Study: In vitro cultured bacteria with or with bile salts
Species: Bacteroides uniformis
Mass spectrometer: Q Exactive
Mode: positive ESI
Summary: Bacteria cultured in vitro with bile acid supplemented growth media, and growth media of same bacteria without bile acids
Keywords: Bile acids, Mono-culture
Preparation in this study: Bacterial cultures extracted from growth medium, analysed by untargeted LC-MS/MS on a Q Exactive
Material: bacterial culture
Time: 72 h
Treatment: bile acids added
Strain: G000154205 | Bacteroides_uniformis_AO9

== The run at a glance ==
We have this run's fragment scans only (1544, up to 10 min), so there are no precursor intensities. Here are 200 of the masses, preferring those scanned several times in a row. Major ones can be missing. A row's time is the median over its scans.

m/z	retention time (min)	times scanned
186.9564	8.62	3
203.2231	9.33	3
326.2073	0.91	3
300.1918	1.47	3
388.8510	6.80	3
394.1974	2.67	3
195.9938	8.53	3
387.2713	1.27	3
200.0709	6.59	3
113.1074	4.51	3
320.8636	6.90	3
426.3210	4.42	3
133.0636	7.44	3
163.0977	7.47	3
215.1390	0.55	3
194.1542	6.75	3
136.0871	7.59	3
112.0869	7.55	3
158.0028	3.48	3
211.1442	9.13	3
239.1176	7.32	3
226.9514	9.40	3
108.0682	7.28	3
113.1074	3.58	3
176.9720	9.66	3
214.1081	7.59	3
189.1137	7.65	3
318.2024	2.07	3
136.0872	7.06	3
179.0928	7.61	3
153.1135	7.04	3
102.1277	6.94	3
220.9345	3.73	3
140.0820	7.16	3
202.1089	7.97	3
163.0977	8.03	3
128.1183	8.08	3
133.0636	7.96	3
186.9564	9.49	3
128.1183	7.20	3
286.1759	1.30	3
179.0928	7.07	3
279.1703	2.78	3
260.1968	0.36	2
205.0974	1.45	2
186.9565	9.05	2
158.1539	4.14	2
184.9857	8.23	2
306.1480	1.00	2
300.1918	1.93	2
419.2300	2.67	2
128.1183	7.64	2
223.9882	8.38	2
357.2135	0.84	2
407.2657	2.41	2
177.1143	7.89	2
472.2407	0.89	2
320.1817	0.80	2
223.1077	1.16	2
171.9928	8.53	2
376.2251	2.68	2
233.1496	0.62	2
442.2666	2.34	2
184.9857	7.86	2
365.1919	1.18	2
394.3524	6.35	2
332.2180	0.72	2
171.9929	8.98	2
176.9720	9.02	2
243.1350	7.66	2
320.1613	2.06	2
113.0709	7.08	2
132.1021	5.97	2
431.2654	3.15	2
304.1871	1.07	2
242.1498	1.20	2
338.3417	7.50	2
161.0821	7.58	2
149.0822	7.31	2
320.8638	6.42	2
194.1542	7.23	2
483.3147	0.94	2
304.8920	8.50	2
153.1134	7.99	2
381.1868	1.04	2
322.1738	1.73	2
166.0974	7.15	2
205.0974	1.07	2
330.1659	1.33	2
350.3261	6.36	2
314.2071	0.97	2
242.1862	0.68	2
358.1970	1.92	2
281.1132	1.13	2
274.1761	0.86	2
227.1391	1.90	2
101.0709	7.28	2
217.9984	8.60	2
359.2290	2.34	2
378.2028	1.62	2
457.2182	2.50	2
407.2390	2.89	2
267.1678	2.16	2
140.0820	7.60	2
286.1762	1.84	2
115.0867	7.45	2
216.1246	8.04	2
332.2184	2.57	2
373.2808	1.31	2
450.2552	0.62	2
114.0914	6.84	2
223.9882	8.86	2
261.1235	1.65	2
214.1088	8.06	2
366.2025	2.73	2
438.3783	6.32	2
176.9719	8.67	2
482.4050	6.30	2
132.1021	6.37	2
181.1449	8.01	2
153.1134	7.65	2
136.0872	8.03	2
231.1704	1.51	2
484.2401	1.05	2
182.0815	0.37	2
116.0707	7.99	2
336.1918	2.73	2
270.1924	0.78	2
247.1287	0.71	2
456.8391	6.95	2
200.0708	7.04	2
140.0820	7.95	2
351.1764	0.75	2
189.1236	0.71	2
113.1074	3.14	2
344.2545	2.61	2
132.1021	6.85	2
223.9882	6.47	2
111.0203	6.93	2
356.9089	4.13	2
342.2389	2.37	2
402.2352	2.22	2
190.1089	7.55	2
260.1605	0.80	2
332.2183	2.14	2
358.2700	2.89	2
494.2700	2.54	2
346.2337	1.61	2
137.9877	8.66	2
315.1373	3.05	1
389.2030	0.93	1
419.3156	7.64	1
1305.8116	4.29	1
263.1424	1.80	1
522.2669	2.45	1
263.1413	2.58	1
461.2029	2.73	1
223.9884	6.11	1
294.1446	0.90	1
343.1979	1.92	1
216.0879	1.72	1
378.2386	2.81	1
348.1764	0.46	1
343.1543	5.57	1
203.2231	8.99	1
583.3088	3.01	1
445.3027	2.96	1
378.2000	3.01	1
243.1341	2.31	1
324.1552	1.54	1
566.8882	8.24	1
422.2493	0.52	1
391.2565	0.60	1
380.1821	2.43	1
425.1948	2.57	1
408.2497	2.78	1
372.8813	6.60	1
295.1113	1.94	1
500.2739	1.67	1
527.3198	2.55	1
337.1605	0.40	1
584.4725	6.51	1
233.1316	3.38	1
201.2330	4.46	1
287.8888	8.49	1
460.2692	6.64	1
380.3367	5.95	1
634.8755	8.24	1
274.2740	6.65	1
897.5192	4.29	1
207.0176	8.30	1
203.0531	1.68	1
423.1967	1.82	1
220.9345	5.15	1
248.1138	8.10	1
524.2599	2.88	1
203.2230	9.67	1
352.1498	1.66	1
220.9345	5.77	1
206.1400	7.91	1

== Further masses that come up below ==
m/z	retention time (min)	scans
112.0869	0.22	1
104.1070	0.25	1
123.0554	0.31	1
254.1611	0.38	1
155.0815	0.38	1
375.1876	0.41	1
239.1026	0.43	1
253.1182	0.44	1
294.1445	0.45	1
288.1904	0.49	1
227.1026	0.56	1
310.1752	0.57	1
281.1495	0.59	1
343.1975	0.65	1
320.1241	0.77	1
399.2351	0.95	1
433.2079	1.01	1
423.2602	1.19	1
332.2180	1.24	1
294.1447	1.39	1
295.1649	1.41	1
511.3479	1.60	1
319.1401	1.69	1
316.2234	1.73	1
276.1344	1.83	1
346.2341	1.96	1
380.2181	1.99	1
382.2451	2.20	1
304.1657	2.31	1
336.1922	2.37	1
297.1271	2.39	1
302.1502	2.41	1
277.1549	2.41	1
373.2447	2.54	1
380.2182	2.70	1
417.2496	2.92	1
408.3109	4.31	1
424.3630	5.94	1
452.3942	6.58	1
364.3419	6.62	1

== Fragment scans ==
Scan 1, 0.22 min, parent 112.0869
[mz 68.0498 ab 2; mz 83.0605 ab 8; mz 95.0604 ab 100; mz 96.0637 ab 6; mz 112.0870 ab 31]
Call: [M+H]+ of C5H9N3: Histamine, NCCc1c[nH]cn1. (p = 0.97).
Peak assignments:
  112.0870 C5H10N3+ precursor
  95.0604 C5H7N2+ (NH3 lost)
  83.0605 C4H7N2+ (CH3N lost)
Candidates for C5H9N3 [M+H]+, with the chance of each:
  Histamine, NCCc1c[nH]cn1 (0.97)
  something else (0.03)

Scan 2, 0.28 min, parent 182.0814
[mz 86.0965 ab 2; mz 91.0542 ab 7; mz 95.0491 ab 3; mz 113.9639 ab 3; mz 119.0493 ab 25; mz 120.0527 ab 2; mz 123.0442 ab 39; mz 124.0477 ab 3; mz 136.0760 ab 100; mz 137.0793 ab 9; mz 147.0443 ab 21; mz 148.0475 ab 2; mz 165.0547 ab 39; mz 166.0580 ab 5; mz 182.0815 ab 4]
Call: [M+H]+ of Tyrosine (C9H11NO3); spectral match. C(c1ccc(O)cc1)C(N)C(=O)O No standard was run, so an isomer is possible.
Peak assignments:
  182.0815 C9H12NO3+ precursor
  165.0547 C9H9O3+ (NH3 lost)
  147.0443 C9H7O2+ (H2O + NH3 lost)
  136.0760 C8H10NO+ (CH2O2 lost)
  123.0442 C7H7O2+ (C2H5NO lost)
  119.0493 C8H7O+ (CH5NO2 lost)
  95.0491 C6H7O+ (C3H5NO2 lost)
  91.0542 C7H7+ (C2H5NO3 lost)

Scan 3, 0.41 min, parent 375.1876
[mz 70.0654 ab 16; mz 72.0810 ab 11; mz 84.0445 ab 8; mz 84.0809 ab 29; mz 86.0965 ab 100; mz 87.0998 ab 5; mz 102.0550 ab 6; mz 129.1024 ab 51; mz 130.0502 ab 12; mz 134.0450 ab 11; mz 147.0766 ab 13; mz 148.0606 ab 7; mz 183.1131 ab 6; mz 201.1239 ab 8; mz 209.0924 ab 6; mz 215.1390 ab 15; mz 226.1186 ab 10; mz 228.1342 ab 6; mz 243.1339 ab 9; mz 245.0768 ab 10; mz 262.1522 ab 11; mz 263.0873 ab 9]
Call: Tentatively Ile-Glu-Asn, CCC(C)C(N)C(=O)NC(CCC(=O)O)C(=O)NC(CC(N)=O)C(=O)O or a related isomer (C15H26N4O7, [M+H]+). (p = 0.51).
Peak assignments:
  263.0873 C9H15N2O7+ (C6H12N2 lost)
  245.0768 C9H13N2O6+ (C6H14N2O lost)
  243.1339 C11H19N2O4+ (C4H8N2O3 lost)
  228.1342 C10H18N3O3+ (C5H9NO4 lost)
  226.1186 C10H16N3O3+ (C5H11NO4 lost)
  215.1390 C10H19N2O3+ (C5H8N2O4 lost)
  209.0924 C10H13N2O3+ (C5H14N2O4 lost)
  201.1239 C9H17N2O3+ (C6H10N2O4 lost)
  183.1131 C9H15N2O2+ (C6H12N2O5 lost)
  148.0606 C5H10NO4+
  147.0766 C5H11N2O3+
  134.0450 C4H8NO4+
  130.0502 C5H8NO3+
  129.1024 C6H13N2O+
  102.0550 C4H8NO2+
  86.0965 C5H12N+
  84.0809 C5H10N+
  84.0445 C4H6NO+
  72.0810 C4H10N+
  70.0654 C4H8N+

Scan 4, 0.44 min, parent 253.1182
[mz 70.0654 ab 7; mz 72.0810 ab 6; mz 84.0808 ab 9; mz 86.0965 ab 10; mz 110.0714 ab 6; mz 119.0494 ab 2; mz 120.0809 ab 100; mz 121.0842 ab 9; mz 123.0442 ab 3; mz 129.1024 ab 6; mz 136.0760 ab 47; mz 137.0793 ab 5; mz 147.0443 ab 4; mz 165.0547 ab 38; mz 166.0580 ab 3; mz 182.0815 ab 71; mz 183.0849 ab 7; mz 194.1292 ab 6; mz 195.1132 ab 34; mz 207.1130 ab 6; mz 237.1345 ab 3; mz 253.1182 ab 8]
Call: Tentatively H-Phe-Ser-OH, NC(Cc1ccccc1)C(=O)NC(CO)C(=O)O or a related isomer (C12H16N2O4, [M+H]+). (p = 0.52). Likely class: Carboxylic acids and derivatives.
Peak assignments:
  253.1182 C12H17N2O4+ precursor
  207.1130 C11H15N2O2+ (CH2O2 lost)
  195.1132 C10H15N2O2+ (C2H2O2 lost)
  182.0815 C9H12NO3+ (C3H5NO lost)
  165.0547 C9H9O3+ (C3H8N2O lost)
  136.0760 C8H10NO+ (C4H7NO3 lost)
  129.1024 C6H13N2O+ (C6H4O3 lost)
  120.0809 C8H10N+ (C4H7NO4 lost)
  86.0965 C5H12N+ (C7H5NO4 lost)
  84.0808 C5H10N+ (C7H7NO4 lost)
  72.0810 C4H10N+ (C8H7NO4 lost)
  70.0654 C4H8N+ (C8H9NO4 lost)
Candidates for C12H16N2O4 [M+H]+, with the chance of each:
  H-Phe-Ser-OH, NC(Cc1ccccc1)C(=O)NC(CO)C(=O)O (0.40)
  CC(N)C(=O)NC(Cc1ccc(O)cc1)C(=O)O (0.07)
  something else (0.53)

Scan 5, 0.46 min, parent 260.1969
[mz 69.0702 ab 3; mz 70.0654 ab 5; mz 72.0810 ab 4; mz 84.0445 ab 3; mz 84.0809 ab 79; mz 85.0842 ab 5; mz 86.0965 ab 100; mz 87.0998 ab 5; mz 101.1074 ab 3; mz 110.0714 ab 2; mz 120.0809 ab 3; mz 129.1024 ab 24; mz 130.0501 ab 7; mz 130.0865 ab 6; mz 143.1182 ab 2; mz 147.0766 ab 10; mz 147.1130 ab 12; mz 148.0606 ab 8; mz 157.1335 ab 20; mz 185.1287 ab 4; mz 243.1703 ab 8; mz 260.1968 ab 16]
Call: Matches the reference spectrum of Lysyl-Isoleucine. Formula C12H25N3O3, ion [M+H]+, structure C(C)C(C)C(NC(=O)C(N)CCCCN)C(=O)O. Stereochemistry is not determined.
Peak assignments:
  260.1968 C12H26N3O3+ precursor
  243.1703 C12H23N2O3+ (NH3 lost)
  147.1130 C6H15N2O2+ (C6H11NO lost)
  147.0766 C5H11N2O3+ (C7H15N lost)
  143.1182 C7H15N2O+ (C5H11NO2 lost)
  130.0865 C6H12NO2+ (C6H14N2O lost)
  130.0501 C5H8NO3+ (C7H18N2 lost)
  129.1024 C6H13N2O+ (C6H13NO2 lost)
  101.1074 C5H13N2+ (C7H13NO3 lost)
  86.0965 C5H12N+ (C7H14N2O3 lost)
  84.0809 C5H10N+ (C7H16N2O3 lost)
  84.0445 C4H6NO+ (C8H20N2O2 lost)
  72.0810 C4H10N+ (C8H16N2O3 lost)
  70.0654 C4H8N+ (C8H18N2O3 lost)
  69.0702 C5H9+ (C7H17N3O3 lost)

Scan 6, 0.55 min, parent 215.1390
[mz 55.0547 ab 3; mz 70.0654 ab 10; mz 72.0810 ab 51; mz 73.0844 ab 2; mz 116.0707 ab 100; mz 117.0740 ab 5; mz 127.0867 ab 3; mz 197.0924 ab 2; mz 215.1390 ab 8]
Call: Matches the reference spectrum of Valylproline. Formula C10H18N2O3, ion [M+H]+, structure C1CC(C(=O)O)N(C(=O)C(N)C(C)C)C1. No standard was run, so an isomer is possible.
Peak assignments:
  215.1390 C10H19N2O3+ precursor
  127.0867 C6H11N2O+ (C4H8O2 lost)
  116.0707 C5H10NO2+ (*N1CCCC1C(=O)O)
  72.0810 C4H10N+ valine immonium
  70.0654 C4H8N+ pyrrolinium (proline/pyrrolidine immonium)
  55.0547 C4H7+ (C6H12N2O3 lost)

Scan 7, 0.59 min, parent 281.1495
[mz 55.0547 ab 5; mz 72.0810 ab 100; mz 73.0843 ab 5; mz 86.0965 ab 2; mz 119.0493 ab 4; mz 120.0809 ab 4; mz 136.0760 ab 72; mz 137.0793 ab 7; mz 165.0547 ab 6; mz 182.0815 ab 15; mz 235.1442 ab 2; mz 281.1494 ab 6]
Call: [M+H]+ of C14H20N2O4. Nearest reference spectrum Val-Tyr, CC(C)C(N)C(=O)NC(Cc1ccc(O)cc1)C(=O)O; the fit is partial, so an isomer is as likely. The isomer Tyrosyl-Valine (CC(C)C(NC(=O)C(N)Cc1ccc(O)cc1)C(=O)O) fits about as well.
Peak assignments:
  281.1494 C14H21N2O4+ precursor
  235.1442 C13H19N2O2+ (CH2O2 lost)
  182.0815 C9H12NO3+ (C5H9NO lost)
  165.0547 C9H9O3+ (C5H12N2O lost)
  136.0760 C8H10NO+ (C6H11NO3 lost)
  119.0493 C8H7O+ (C6H14N2O3 lost)
  72.0810 C4H10N+
  55.0547 C4H7+

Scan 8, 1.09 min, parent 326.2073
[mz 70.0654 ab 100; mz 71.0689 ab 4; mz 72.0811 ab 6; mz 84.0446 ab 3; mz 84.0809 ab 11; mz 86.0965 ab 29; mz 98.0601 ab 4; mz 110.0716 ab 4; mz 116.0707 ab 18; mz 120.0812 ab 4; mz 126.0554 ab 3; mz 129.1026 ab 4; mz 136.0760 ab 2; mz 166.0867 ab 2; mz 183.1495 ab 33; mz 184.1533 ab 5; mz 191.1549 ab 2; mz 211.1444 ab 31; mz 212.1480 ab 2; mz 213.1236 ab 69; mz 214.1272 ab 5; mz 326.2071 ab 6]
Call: Tentatively Ile-Pro-Pro, CCC(C)C(N)C(=O)N1CCCC1C(=O)N1CCCC1C(=O)O or a related isomer (C16H27N3O4, [M+H]+). (p = 0.57).
Peak assignments:
  326.2071 C16H28N3O4+ precursor
  213.1236 C10H17N2O3+ (C6H11NO lost)
  211.1444 C11H19N2O2+ (C5H9NO2 lost)
  183.1495 C10H19N2O+ (C6H9NO3 lost)
  129.1026 C6H13N2O+ (C10H15NO3 lost)
  120.0812 C8H10N+
  116.0707 C5H10NO2+
  98.0601 C5H8NO+
  86.0965 C5H12N+
  84.0809 C5H10N+
  72.0811 C4H10N+
  70.0654 C4H8N+

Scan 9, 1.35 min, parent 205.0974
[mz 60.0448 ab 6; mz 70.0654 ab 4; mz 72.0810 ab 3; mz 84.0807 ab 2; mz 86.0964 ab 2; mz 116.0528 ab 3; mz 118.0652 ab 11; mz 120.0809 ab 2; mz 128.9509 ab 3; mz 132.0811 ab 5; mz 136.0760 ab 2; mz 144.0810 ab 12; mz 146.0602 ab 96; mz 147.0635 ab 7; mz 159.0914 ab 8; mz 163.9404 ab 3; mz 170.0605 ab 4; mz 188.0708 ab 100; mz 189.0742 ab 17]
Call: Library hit: Tryptophan; C11H12N2O2; [M+H]+; NC(Cc1c[nH]c2ccccc12)C(=O)O. Ambiguous: O=C(O)CNCc1c[nH]c2ccccc12 fits too.
Peak assignments:
  188.0708 C11H10NO2+ (NH3 lost)
  170.0605 C11H8NO+ (H2O + NH3 lost)
  159.0914 C10H11N2+ (CH2O2 lost)
  146.0602 C9H8NO+ (C2H5NO lost)
  144.0810 C10H10N+ (CH3NO2 lost)
  132.0811 C9H10N+ (C2H3NO2 lost)
  118.0652 C8H8N+ (C3H5NO2 lost)

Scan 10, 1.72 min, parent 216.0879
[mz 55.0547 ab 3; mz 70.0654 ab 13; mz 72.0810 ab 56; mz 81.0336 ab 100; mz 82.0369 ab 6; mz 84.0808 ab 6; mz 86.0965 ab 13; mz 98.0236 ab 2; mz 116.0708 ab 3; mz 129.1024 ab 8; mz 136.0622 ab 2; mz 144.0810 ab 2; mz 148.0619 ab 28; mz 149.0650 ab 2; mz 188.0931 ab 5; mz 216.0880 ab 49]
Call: C10H9N5O, [M+H]+: kinetin or an isomer (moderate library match). c1coc(CNc2[nH]cnc3ncnc2-3)c1.
Peak assignments:
  216.0880 C10H10N5O+ precursor
  188.0931 C9H10N5+ (CO lost)
  148.0619 C6H6N5+ (C4H4O lost)
  136.0622 C5H6N5+ (C5H4O lost)
  81.0336 C5H5O+ (C5H5N5 lost)

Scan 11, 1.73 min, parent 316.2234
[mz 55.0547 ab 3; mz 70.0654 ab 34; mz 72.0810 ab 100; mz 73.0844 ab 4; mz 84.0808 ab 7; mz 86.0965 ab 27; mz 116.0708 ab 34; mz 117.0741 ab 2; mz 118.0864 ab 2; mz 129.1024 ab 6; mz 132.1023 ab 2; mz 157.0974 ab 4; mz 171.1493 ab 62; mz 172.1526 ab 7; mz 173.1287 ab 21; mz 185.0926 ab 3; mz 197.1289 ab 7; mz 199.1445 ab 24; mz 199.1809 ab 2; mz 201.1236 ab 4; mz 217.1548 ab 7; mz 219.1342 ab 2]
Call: Tentatively CC(C)C(N)C(=O)NC(C(=O)NC(C(=O)O)C(C)C)C(C)C or a related isomer (C15H29N3O4, [M+H]+). (p = 0.70).
Peak assignments:
  217.1548 C10H21N2O3+ (C5H9NO lost)
  199.1445 C10H19N2O2+ (C5H11NO2 lost)
  197.1289 C10H17N2O2+ (C5H13NO2 lost)
  173.1287 C8H17N2O2+ (C7H13NO2 lost)
  171.1493 C9H19N2O+ (C6H11NO3 lost)
  129.1024 C6H13N2O+ (C9H17NO3 lost)
  116.0708 C5H10NO2+
  86.0965 C5H12N+
  84.0808 C5H10N+
  72.0810 C4H10N+
  70.0654 C4H8N+

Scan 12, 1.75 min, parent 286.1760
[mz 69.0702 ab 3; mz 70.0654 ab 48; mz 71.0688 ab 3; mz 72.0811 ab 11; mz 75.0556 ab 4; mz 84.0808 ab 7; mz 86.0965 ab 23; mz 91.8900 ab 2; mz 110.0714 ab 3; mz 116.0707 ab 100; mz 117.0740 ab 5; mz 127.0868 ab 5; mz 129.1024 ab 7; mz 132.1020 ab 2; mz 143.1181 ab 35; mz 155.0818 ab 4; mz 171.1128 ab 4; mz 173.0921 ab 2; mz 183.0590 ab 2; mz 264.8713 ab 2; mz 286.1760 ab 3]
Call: Tentatively Ala-Val-Pro, CC(N)C(=O)NC(C(=O)N1CCCC1C(=O)O)C(C)C or a related isomer (C13H23N3O4, [M+H]+). (p = 0.52). Likely class: Carboxylic acids and derivatives.
Peak assignments:
  286.1760 C13H24N3O4+ precursor
  143.1181 C7H15N2O+ (C6H9NO3 lost)
  129.1024 C6H13N2O+ (C7H11NO3 lost)
  127.0868 C6H11N2O+ (C7H13NO3 lost)
  116.0707 C5H10NO2+ (C8H14N2O2 lost)
  86.0965 C5H12N+
  84.0808 C5H10N+
  75.0556 C2H7N2O+
  72.0811 C4H10N+
  70.0654 C4H8N+
Candidates for C13H23N3O4 [M+H]+, with the chance of each:
  Ala-Val-Pro, CC(N)C(=O)NC(C(=O)N1CCCC1C(=O)O)C(C)C (0.32)
  Val-Ala-Pro, CC(NC(=O)C(N)C(C)C)C(=O)N1CCCC1C(=O)O (0.04)
  CC(C)CC(N)C(=O)NCC(=O)N1CCCC1C(=O)O (0.04)
  something else (0.60)

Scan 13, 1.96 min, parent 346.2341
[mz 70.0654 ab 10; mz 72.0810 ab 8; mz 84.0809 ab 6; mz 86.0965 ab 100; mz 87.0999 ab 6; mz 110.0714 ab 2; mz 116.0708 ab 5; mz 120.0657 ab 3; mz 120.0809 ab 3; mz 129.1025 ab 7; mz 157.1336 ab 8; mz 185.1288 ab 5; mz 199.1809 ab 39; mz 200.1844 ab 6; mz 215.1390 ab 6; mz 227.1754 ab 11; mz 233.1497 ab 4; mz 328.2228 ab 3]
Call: Tentatively Leu-Leu-Thr, CC(C)CC(N)C(=O)NC(CC(C)C)C(=O)NC(C(=O)O)C(C)O or a related isomer (C16H31N3O5, [M+H]+). (p = 0.51). Likely class: Polypeptides.
Peak assignments:
  227.1754 C12H23N2O2+ (C4H9NO3 lost)
  215.1390 C10H19N2O3+ (C6H13NO2 lost)
  199.1809 C11H23N2O+ (C5H9NO4 lost)
  185.1288 C9H17N2O2+ (C7H15NO3 lost)
  157.1336 C8H17N2O+ (C8H15NO4 lost)
  129.1025 C6H13N2O+
  116.0708 C5H10NO2+
  86.0965 C5H12N+
  84.0809 C5H10N+
  72.0810 C4H10N+
  70.0654 C4H8N+

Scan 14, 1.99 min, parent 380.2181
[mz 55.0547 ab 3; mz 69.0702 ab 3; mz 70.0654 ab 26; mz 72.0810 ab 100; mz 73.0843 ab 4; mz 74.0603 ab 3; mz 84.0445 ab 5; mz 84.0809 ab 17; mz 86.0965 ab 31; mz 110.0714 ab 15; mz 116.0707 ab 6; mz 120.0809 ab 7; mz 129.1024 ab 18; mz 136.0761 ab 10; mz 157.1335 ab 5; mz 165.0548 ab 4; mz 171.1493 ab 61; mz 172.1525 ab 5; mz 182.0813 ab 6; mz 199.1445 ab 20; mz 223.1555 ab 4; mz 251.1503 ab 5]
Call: Tentatively Val-Val-Tyr, CC(C)C(N)C(=O)NC(C(=O)NC(Cc1ccc(O)cc1)C(=O)O)C(C)C or a related isomer (C19H29N3O5, [M+H]+). (p = 0.57).
Peak assignments:
  199.1445 C10H19N2O2+ (C9H11NO3 lost)
  182.0813 C9H12NO3+ (C10H18N2O2 lost)
  171.1493 C9H19N2O+
  165.0548 C9H9O3+
  157.1335 C8H17N2O+
  136.0761 C8H10NO+
  129.1024 C6H13N2O+
  120.0809 C8H10N+
  116.0707 C5H10NO2+
  110.0714 C5H8N3+
  86.0965 C5H12N+
  84.0809 C5H10N+
  84.0445 C4H6NO+
  72.0810 C4H10N+
  70.0654 C4H8N+

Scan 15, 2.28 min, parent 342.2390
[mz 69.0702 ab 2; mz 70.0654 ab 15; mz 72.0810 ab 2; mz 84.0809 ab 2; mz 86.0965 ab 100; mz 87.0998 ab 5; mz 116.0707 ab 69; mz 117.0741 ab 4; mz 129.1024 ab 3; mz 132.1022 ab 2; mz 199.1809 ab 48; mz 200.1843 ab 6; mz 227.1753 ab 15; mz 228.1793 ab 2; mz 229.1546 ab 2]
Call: Tentatively Ile-Ile-Pro, CCC(C)C(N)C(=O)NC(C(=O)N1CCCC1C(=O)O)C(C)CC or a related isomer (C17H31N3O4, [M+H]+). (p = 0.53). Likely class: Carboxylic acids and derivatives.
Peak assignments:
  227.1753 C12H23N2O2+ (C5H9NO2 lost)
  199.1809 C11H23N2O+ (C6H9NO3 lost)
  116.0707 C5H10NO2+
  86.0965 C5H12N+
  70.0654 C4H8N+
Candidates for C17H31N3O4 [M+H]+, with the chance of each:
  Ile-Ile-Pro, CCC(C)C(N)C(=O)NC(C(=O)N1CCCC1C(=O)O)C(C)CC (0.25)
  Ile-Leu-Pro, CCC(C)C(N)C(=O)NC(CC(C)C)C(=O)N1CCCC1C(=O)O (0.08)
  Leu-Ile-Pro, CCC(C)C(NC(=O)C(N)CC(C)C)C(=O)N1CCCC1C(=O)O (0.05)
  Leu-Leu-Pro, CC(C)CC(N)C(=O)NC(CC(C)C)C(=O)N1CCCC1C(=O)O (0.05)
  something else (0.57)

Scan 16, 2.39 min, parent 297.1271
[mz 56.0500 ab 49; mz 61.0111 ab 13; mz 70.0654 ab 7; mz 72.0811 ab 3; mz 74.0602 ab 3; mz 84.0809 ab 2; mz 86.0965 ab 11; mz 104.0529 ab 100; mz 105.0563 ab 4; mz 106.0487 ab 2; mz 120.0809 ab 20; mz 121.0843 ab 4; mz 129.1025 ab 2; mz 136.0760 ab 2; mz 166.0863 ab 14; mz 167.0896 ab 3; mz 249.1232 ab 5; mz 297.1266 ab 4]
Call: C14H20N2O3S, seen as [M+H]+. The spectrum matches H-Met-Phe-OH, CSCCC(N)C(=O)NC(Cc1ccccc1)C(=O)O (MSI level 2). Isomers are not excluded.
Peak assignments:
  297.1266 C14H21N2O3S+ precursor
  249.1232 C13H17N2O3+ (CH4S lost)
  166.0863 C9H12NO2+ (*NC(Cc1ccccc1)C(=O)O)
  120.0809 C8H10N+ phenylalanine immonium
  104.0529 C4H10NS+ (*C(N)CCSC)
  86.0965 C5H12N+
  84.0809 C5H10N+
  74.0602 C3H8NO+
  72.0811 C4H10N+
  70.0654 C4H8N+
  61.0111 C2H5S+
  56.0500 C3H6N+

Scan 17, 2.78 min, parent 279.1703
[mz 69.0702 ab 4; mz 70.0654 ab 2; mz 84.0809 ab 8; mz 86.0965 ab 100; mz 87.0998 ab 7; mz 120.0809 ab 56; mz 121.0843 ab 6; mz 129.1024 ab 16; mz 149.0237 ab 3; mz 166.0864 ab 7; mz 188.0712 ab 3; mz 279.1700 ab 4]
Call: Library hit: H-Leu-Phe-OH; C15H22N2O3; [M+H]+; CC(C)CC(N)C(=O)NC(Cc1ccccc1)C(=O)O. Regioisomers cannot be ruled out by MS2.
Peak assignments:
  279.1700 C15H23N2O3+ precursor
  166.0864 C9H12NO2+ (C6H11NO lost)
  149.0237 C8H5O3+ (C7H18N2 lost)
  129.1024 C6H13N2O+ (C9H10O2 lost)
  120.0809 C8H10N+ (C7H13NO3 lost)
  86.0965 C5H12N+ (C10H11NO3 lost)
  84.0809 C5H10N+ (C10H13NO3 lost)
  70.0654 C4H8N+
  69.0702 C5H9+

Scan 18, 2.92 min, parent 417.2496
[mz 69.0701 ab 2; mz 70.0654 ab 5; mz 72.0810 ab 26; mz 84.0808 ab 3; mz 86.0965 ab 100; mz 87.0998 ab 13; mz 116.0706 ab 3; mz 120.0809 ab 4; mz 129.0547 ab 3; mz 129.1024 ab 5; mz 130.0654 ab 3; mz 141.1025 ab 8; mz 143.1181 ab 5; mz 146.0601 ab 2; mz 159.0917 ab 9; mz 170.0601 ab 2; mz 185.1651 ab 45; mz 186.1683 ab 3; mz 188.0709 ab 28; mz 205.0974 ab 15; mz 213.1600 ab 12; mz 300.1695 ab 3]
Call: Tentatively CCC(C)C(N)C(=O)NC(C(=O)NC(Cc1c[nH]c2ccccc12)C(=O)O)C(C)C or a related isomer (C22H32N4O4, [M+H]+). (p = 0.53). Likely class: Polypeptides.
Peak assignments:
  213.1600 C11H21N2O2+
  205.0974 C11H13N2O2+
  188.0709 C11H10NO2+
  185.1651 C10H21N2O+
  159.0917 C10H11N2+
  143.1181 C7H15N2O+
  141.1025 C7H13N2O+
  129.1024 C6H13N2O+
  120.0809 C8H10N+
  86.0965 C5H12N+
  72.0810 C4H10N+
  70.0654 C4H8N+
Candidates for C22H32N4O4 [M+H]+, with the chance of each:
  CCC(C)C(N)C(=O)NC(C(=O)NC(Cc1c[nH]c2ccccc12)C(=O)O)C(C)C (0.15)
  CCC(C)C(NC(=O)C(N)C(C)C)C(=O)NC(Cc1c[nH]c2ccccc12)C(=O)O (0.08)
  CC(C)CC(N)C(=O)NC(C(=O)NC(Cc1c[nH]c2ccccc12)C(=O)O)C(C)C (0.08)
  something else (0.69)

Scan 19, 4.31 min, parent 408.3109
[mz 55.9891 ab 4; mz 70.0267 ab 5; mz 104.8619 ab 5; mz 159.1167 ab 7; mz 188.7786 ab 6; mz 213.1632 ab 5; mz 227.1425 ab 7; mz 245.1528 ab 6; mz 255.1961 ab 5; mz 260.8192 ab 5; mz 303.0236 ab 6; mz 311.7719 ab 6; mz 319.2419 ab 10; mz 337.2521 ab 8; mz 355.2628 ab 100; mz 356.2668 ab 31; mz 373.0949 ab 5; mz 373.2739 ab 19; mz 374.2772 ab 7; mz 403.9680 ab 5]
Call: Tentatively 7alpha-hydroxy-3-oxo-5beta-cholan-24-oate, CC(CCC(=O)O)C1CCC2C3C(O)CC4CC(=O)CCC4(C)C3CCC12C or a related isomer (C24H38O4, [M+NH4]+). (p = 0.64). Likely class: Steroids and steroid derivatives. This scan alone may not settle the call.
Peak assignments:
  373.2739 C24H37O3+ (H2O + NH3 lost)
  355.2628 C24H35O2+ (2 H2O + NH3 lost)
  337.2521 C24H33O+
  319.2419 C24H31+
  255.1961 C15H27O3+ (C9H15NO lost)
  213.1632 C16H21+
  159.1167 C12H15+

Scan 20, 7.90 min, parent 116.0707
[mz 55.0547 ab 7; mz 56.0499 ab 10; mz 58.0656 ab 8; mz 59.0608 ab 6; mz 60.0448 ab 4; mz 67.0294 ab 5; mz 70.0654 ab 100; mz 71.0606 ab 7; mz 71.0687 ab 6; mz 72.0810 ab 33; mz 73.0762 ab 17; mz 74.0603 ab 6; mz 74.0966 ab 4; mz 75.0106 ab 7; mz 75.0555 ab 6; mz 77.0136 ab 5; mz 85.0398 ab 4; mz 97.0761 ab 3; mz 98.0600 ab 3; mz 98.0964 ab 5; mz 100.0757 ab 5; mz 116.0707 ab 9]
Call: Likely Proline, O=C(O)C1CCCN1 (C5H9NO2, [M+H]+). (p = 0.71).
Peak assignments:
  116.0707 C5H10NO2+ precursor
  74.0603 C3H8NO+ (C2H2O lost)
  72.0810 C4H10N+ (CO2 lost)
  70.0654 C4H8N+ pyrrolinium (proline/pyrrolidine immonium)
  60.0448 C2H6NO+ (C3H4O lost)
  58.0656 C3H8N+ (C2H2O2 lost)
  56.0499 C3H6N+ (C2H4O2 lost)
  55.0547 C4H7+ (CH3NO2 lost)
Candidates for C5H9NO2 [M+H]+, with the chance of each:
  Proline, O=C(O)C1CCCN1 (0.71)
  2-(prop-1-enylamino)acetic acid, CC=CNCC(=O)O (0.05)
  something else (0.24)

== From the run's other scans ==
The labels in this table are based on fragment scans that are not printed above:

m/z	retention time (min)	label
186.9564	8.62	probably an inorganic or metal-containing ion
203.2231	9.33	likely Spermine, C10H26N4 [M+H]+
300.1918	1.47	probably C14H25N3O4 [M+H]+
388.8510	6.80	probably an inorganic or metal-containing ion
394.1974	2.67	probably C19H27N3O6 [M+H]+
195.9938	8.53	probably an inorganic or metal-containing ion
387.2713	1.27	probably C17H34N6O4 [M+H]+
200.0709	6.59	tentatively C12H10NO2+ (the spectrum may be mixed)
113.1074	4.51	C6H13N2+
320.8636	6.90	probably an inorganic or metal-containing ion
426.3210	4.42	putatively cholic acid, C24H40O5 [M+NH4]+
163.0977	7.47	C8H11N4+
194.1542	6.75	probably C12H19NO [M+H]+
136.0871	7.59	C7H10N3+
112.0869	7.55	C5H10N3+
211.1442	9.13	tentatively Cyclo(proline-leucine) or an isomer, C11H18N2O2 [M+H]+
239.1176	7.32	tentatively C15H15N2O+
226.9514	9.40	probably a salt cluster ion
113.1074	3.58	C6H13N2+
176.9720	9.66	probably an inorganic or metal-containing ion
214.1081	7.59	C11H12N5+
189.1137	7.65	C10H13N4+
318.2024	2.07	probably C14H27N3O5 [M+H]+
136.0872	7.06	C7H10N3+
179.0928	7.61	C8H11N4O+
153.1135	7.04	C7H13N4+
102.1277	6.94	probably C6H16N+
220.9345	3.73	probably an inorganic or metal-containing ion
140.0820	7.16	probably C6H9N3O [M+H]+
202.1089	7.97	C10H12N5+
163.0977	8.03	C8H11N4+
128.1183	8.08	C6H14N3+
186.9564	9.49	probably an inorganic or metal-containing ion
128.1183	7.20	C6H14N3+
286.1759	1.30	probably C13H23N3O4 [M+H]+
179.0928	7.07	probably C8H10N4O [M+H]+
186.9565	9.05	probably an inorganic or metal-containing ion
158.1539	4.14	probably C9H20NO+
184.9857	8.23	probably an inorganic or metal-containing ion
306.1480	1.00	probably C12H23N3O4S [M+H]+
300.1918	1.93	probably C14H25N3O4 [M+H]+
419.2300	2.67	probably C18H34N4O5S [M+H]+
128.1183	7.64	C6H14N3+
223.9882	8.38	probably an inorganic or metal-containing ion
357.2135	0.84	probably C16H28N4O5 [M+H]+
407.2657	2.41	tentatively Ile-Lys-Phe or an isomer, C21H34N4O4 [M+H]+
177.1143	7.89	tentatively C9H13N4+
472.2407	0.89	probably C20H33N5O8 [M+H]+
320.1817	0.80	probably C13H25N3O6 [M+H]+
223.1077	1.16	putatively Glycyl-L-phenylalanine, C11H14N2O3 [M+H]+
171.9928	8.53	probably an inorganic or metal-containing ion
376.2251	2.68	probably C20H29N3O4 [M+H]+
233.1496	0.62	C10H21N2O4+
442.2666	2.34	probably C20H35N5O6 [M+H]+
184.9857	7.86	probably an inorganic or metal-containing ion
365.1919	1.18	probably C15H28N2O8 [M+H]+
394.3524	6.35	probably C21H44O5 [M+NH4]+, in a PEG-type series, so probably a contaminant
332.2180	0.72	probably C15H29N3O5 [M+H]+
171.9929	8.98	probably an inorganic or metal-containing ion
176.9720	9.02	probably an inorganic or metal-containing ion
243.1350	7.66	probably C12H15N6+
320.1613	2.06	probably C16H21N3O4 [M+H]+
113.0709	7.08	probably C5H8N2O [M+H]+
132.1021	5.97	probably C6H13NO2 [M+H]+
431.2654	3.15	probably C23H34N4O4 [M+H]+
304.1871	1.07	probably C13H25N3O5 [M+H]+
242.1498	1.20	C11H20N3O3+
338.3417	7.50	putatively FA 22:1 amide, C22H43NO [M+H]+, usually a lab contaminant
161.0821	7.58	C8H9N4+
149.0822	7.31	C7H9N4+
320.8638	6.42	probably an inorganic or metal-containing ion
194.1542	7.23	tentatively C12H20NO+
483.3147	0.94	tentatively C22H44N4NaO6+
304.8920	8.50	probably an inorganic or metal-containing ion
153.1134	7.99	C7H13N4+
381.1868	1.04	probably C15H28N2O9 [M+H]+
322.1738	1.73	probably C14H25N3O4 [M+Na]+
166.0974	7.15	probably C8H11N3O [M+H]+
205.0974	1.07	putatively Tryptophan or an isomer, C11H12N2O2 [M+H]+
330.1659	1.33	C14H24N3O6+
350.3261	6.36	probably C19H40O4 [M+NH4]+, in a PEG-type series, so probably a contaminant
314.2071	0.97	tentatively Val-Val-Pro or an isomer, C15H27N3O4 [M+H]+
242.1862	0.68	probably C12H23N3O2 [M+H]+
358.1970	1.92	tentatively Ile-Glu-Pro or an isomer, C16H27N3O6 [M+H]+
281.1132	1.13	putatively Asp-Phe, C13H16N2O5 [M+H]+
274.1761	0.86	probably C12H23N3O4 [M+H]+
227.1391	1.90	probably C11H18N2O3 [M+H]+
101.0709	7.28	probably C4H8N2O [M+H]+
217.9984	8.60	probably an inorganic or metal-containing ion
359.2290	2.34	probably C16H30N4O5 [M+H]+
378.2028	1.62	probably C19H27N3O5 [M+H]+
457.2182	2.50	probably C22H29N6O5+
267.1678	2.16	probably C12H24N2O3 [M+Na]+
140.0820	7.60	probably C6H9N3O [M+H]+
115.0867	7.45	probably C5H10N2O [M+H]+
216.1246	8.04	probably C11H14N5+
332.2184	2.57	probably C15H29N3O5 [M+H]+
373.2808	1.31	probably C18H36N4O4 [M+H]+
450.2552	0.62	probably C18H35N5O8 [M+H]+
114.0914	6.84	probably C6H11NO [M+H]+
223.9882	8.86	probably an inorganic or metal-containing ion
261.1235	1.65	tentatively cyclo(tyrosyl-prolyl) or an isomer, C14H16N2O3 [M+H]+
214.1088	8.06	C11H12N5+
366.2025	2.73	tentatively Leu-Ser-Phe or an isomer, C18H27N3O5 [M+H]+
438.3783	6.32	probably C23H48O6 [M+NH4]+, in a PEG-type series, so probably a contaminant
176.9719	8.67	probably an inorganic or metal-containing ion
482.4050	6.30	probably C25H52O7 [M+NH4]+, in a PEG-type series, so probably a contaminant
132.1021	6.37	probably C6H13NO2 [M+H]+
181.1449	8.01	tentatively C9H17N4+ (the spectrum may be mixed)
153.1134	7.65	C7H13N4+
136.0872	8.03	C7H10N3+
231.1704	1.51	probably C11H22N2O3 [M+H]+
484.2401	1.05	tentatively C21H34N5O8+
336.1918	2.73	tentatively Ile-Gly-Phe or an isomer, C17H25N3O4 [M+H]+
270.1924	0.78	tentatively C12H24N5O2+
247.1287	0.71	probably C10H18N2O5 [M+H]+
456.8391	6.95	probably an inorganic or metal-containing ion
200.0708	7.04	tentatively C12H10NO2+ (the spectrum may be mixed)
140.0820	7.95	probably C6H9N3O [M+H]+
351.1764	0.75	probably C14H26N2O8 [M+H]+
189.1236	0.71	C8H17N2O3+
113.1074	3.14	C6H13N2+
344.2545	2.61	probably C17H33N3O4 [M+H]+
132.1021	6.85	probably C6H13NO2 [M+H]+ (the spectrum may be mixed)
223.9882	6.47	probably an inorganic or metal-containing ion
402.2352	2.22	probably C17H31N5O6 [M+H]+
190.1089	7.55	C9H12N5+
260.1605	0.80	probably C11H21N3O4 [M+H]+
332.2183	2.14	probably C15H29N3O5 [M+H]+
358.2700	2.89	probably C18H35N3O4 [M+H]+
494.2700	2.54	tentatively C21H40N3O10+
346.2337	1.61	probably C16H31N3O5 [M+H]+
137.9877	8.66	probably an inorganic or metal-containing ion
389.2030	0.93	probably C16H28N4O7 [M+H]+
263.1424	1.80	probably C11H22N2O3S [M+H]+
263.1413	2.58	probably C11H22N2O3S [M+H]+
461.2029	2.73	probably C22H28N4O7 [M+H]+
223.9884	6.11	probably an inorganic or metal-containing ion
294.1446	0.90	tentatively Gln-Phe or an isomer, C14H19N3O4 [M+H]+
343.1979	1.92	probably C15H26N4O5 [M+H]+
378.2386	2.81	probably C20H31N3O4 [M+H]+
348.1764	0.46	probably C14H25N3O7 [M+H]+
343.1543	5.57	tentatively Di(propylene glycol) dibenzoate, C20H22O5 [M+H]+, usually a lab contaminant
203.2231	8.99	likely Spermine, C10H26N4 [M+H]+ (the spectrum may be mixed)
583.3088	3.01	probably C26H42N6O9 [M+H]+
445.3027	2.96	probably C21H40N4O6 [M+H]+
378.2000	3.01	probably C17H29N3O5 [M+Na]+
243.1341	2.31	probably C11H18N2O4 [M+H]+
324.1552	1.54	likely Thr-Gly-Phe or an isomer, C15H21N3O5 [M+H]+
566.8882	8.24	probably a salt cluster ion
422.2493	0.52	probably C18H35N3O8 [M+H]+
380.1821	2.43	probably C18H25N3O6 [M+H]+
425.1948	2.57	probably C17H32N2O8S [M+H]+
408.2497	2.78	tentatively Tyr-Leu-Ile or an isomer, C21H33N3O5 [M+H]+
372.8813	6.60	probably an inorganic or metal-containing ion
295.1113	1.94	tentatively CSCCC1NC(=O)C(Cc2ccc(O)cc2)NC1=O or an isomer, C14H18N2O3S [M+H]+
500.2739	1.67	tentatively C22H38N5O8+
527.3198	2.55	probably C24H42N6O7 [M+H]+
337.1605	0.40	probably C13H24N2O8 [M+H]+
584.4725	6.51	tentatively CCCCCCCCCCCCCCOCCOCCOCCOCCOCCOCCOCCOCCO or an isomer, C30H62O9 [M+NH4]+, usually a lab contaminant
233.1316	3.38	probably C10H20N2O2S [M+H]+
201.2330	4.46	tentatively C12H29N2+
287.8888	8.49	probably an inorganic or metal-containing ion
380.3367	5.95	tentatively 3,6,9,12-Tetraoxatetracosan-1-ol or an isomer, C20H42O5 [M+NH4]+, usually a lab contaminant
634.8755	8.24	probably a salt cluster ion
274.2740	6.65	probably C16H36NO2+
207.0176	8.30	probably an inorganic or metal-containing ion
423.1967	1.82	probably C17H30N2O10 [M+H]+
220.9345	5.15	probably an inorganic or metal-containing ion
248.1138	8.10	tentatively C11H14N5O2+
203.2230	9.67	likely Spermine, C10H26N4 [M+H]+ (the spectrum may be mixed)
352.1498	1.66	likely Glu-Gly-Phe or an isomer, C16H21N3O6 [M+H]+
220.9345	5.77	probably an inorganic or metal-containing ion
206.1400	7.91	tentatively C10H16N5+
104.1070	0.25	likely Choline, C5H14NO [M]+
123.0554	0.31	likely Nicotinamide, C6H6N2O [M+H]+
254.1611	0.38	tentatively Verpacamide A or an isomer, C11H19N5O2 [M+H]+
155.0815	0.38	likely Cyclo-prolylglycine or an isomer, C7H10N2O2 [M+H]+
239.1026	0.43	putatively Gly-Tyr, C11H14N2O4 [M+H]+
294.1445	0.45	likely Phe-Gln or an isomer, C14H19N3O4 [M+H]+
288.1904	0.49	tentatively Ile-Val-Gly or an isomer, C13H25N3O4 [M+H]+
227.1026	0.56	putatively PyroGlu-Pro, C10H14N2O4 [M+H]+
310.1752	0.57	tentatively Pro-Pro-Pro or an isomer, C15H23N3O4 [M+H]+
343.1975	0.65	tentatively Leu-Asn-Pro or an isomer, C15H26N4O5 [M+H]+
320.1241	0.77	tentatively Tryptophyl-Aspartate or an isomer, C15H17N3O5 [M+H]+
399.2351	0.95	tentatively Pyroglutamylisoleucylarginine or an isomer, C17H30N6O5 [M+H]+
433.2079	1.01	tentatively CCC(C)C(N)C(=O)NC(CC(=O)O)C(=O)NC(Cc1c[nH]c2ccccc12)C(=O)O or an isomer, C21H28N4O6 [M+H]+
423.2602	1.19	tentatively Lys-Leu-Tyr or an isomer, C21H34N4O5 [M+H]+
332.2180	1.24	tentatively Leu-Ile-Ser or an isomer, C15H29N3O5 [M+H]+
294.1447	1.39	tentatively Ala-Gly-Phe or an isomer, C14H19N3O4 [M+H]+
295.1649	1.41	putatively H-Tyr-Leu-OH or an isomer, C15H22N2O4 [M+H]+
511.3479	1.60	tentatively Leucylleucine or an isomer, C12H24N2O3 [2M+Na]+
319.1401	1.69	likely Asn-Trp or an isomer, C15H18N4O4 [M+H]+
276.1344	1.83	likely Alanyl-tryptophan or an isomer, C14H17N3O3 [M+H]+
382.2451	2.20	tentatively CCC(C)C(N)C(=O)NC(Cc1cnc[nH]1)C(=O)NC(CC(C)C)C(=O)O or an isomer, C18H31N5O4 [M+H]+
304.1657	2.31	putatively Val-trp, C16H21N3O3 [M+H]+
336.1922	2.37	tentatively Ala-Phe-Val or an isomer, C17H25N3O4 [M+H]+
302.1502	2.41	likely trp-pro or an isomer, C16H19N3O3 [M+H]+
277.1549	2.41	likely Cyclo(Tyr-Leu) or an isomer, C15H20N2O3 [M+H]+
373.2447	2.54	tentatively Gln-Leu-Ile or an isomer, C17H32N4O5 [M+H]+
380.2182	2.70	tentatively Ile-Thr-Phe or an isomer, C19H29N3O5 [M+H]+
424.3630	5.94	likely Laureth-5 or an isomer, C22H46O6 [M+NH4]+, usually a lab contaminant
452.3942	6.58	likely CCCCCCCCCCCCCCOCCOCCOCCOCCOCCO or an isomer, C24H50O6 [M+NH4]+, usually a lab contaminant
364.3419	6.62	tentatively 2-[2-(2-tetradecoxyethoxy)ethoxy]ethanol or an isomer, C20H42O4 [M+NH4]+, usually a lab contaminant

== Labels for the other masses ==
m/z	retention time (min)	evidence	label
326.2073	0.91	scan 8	tentatively Ile-Pro-Pro or an isomer, C16H27N3O4 [M+H]+
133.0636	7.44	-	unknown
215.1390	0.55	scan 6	putatively Valylproline, C10H18N2O3 [M+H]+
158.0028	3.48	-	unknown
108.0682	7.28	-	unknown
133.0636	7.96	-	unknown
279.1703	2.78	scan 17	putatively H-Leu-Phe-OH or an isomer, C15H22N2O3 [M+H]+
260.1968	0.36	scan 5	putatively Lysyl-Isoleucine or an isomer, C12H25N3O3 [M+H]+
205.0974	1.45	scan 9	putatively Tryptophan or an isomer, C11H12N2O2 [M+H]+
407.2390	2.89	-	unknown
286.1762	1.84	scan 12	tentatively Ala-Val-Pro or an isomer, C13H23N3O4 [M+H]+
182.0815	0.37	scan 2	putatively Tyrosine, C9H11NO3 [M+H]+
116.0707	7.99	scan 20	likely Proline, C5H9NO2 [M+H]+
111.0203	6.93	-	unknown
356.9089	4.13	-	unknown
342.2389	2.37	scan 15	tentatively Ile-Ile-Pro or an isomer, C17H31N3O4 [M+H]+
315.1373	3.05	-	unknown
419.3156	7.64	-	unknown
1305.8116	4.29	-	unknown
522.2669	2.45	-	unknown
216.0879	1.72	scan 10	tentatively kinetin or an isomer, C10H9N5O [M+H]+
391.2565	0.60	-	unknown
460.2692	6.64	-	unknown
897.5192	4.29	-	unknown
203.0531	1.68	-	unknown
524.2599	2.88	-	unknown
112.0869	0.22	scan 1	Histamine, C5H9N3 [M+H]+
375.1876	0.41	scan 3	tentatively Ile-Glu-Asn or an isomer, C15H26N4O7 [M+H]+
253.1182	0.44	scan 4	tentatively H-Phe-Ser-OH or an isomer, C12H16N2O4 [M+H]+
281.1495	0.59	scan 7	tentatively Val-Tyr or an isomer, C14H20N2O4 [M+H]+
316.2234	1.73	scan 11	tentatively CC(C)C(N)C(=O)NC(C(=O)NC(C(=O)O)C(C)C)C(C)C or an isomer, C15H29N3O4 [M+H]+
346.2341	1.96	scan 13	tentatively Leu-Leu-Thr or an isomer, C16H31N3O5 [M+H]+
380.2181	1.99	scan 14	tentatively Val-Val-Tyr or an isomer, C19H29N3O5 [M+H]+
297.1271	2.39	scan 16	putatively H-Met-Phe-OH, C14H20N2O3S [M+H]+
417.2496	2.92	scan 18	tentatively CCC(C)C(N)C(=O)NC(C(=O)NC(Cc1c[nH]c2ccccc12)C(=O)O)C(C)C or an isomer, C22H32N4O4 [M+H]+
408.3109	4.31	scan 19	tentatively 7alpha-hydroxy-3-oxo-5beta-cholan-24-oate or an isomer, C24H38O4 [M+NH4]+

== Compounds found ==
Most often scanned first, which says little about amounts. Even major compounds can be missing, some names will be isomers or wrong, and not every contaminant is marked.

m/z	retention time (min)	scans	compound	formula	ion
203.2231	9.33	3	likely Spermine	C10H26N4	[M+H]+
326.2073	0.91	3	tentatively Ile-Pro-Pro or an isomer	C16H27N3O4	[M+H]+
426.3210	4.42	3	putatively cholic acid	C24H40O5	[M+NH4]+
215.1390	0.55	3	putatively Valylproline	C10H18N2O3	[M+H]+
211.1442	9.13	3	tentatively Cyclo(proline-leucine) or an isomer	C11H18N2O2	[M+H]+
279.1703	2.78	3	putatively H-Leu-Phe-OH or an isomer	C15H22N2O3	[M+H]+
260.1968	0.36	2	putatively Lysyl-Isoleucine or an isomer	C12H25N3O3	[M+H]+
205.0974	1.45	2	putatively Tryptophan or an isomer	C11H12N2O2	[M+H]+
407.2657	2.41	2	tentatively Ile-Lys-Phe or an isomer	C21H34N4O4	[M+H]+
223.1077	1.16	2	putatively Glycyl-L-phenylalanine	C11H14N2O3	[M+H]+
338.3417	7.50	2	putatively FA 22:1 amide, usually a lab contaminant	C22H43NO	[M+H]+
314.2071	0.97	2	tentatively Val-Val-Pro or an isomer	C15H27N3O4	[M+H]+
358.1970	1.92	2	tentatively Ile-Glu-Pro or an isomer	C16H27N3O6	[M+H]+
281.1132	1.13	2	putatively Asp-Phe	C13H16N2O5	[M+H]+
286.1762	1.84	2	tentatively Ala-Val-Pro or an isomer	C13H23N3O4	[M+H]+
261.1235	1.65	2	tentatively cyclo(tyrosyl-prolyl) or an isomer	C14H16N2O3	[M+H]+
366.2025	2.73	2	tentatively Leu-Ser-Phe or an isomer	C18H27N3O5	[M+H]+
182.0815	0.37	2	putatively Tyrosine	C9H11NO3	[M+H]+
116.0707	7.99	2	likely Proline	C5H9NO2	[M+H]+
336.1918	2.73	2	tentatively Ile-Gly-Phe or an isomer	C17H25N3O4	[M+H]+
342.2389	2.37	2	tentatively Ile-Ile-Pro or an isomer	C17H31N3O4	[M+H]+
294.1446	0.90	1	tentatively Gln-Phe or an isomer	C14H19N3O4	[M+H]+
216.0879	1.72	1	tentatively kinetin or an isomer	C10H9N5O	[M+H]+
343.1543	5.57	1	tentatively Di(propylene glycol) dibenzoate, usually a lab contaminant	C20H22O5	[M+H]+
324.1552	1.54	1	likely Thr-Gly-Phe or an isomer	C15H21N3O5	[M+H]+
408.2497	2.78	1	tentatively Tyr-Leu-Ile or an isomer	C21H33N3O5	[M+H]+
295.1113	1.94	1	tentatively CSCCC1NC(=O)C(Cc2ccc(O)cc2)NC1=O or an isomer	C14H18N2O3S	[M+H]+
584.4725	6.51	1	tentatively CCCCCCCCCCCCCCOCCOCCOCCOCCOCCOCCOCCOCCO or an isomer, usually a lab contaminant	C30H62O9	[M+NH4]+
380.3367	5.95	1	tentatively 3,6,9,12-Tetraoxatetracosan-1-ol or an isomer, usually a lab contaminant	C20H42O5	[M+NH4]+
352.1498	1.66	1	likely Glu-Gly-Phe or an isomer	C16H21N3O6	[M+H]+
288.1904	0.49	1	tentatively Ile-Val-Gly or an isomer	C13H25N3O4	[M+H]+
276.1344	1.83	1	likely Alanyl-tryptophan or an isomer	C14H17N3O3	[M+H]+
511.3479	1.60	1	tentatively Leucylleucine or an isomer	C12H24N2O3	[2M+Na]+
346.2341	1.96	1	tentatively Leu-Leu-Thr or an isomer	C16H31N3O5	[M+H]+
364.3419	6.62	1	tentatively 2-[2-(2-tetradecoxyethoxy)ethoxy]ethanol or an isomer, usually a lab contaminant	C20H42O4	[M+NH4]+
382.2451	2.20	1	tentatively CCC(C)C(N)C(=O)NC(Cc1cnc[nH]1)C(=O)NC(CC(C)C)C(=O)O or an isomer	C18H31N5O4	[M+H]+
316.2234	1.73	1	tentatively CC(C)C(N)C(=O)NC(C(=O)NC(C(=O)O)C(C)C)C(C)C or an isomer	C15H29N3O4	[M+H]+
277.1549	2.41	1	likely Cyclo(Tyr-Leu) or an isomer	C15H20N2O3	[M+H]+
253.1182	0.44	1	tentatively H-Phe-Ser-OH or an isomer	C12H16N2O4	[M+H]+
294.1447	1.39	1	tentatively Ala-Gly-Phe or an isomer	C14H19N3O4	[M+H]+
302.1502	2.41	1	likely trp-pro or an isomer	C16H19N3O3	[M+H]+
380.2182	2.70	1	tentatively Ile-Thr-Phe or an isomer	C19H29N3O5	[M+H]+
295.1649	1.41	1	putatively H-Tyr-Leu-OH or an isomer	C15H22N2O4	[M+H]+
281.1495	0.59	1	tentatively Val-Tyr or an isomer	C14H20N2O4	[M+H]+
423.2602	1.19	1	tentatively Lys-Leu-Tyr or an isomer	C21H34N4O5	[M+H]+
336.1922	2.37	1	tentatively Ala-Phe-Val or an isomer	C17H25N3O4	[M+H]+
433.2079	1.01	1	tentatively CCC(C)C(N)C(=O)NC(CC(=O)O)C(=O)NC(Cc1c[nH]c2ccccc12)C(=O)O or an isomer	C21H28N4O6	[M+H]+
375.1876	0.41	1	tentatively Ile-Glu-Asn or an isomer	C15H26N4O7	[M+H]+
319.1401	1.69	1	likely Asn-Trp or an isomer	C15H18N4O4	[M+H]+
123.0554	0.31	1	likely Nicotinamide	C6H6N2O	[M+H]+
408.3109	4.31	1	tentatively 7alpha-hydroxy-3-oxo-5beta-cholan-24-oate or an isomer	C24H38O4	[M+NH4]+
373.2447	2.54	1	tentatively Gln-Leu-Ile or an isomer	C17H32N4O5	[M+H]+
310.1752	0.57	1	tentatively Pro-Pro-Pro or an isomer	C15H23N3O4	[M+H]+
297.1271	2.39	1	putatively H-Met-Phe-OH	C14H20N2O3S	[M+H]+
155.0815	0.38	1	likely Cyclo-prolylglycine or an isomer	C7H10N2O2	[M+H]+
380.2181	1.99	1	tentatively Val-Val-Tyr or an isomer	C19H29N3O5	[M+H]+
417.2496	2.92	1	tentatively CCC(C)C(N)C(=O)NC(C(=O)NC(Cc1c[nH]c2ccccc12)C(=O)O)C(C)C or an isomer	C22H32N4O4	[M+H]+
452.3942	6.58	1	likely CCCCCCCCCCCCCCOCCOCCOCCOCCOCCO or an isomer, usually a lab contaminant	C24H50O6	[M+NH4]+
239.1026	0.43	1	putatively Gly-Tyr	C11H14N2O4	[M+H]+
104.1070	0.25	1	likely Choline	C5H14NO	[M]+
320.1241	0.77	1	tentatively Tryptophyl-Aspartate or an isomer	C15H17N3O5	[M+H]+
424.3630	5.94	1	likely Laureth-5 or an isomer, usually a lab contaminant	C22H46O6	[M+NH4]+
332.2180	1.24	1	tentatively Leu-Ile-Ser or an isomer	C15H29N3O5	[M+H]+
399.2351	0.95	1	tentatively Pyroglutamylisoleucylarginine or an isomer	C17H30N6O5	[M+H]+
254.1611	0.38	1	tentatively Verpacamide A or an isomer	C11H19N5O2	[M+H]+
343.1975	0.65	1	tentatively Leu-Asn-Pro or an isomer	C15H26N4O5	[M+H]+
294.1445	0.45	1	likely Phe-Gln or an isomer	C14H19N3O4	[M+H]+
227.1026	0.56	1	putatively PyroGlu-Pro	C10H14N2O4	[M+H]+
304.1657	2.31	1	putatively Val-trp	C16H21N3O3	[M+H]+
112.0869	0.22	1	Histamine	C5H9N3	[M+H]+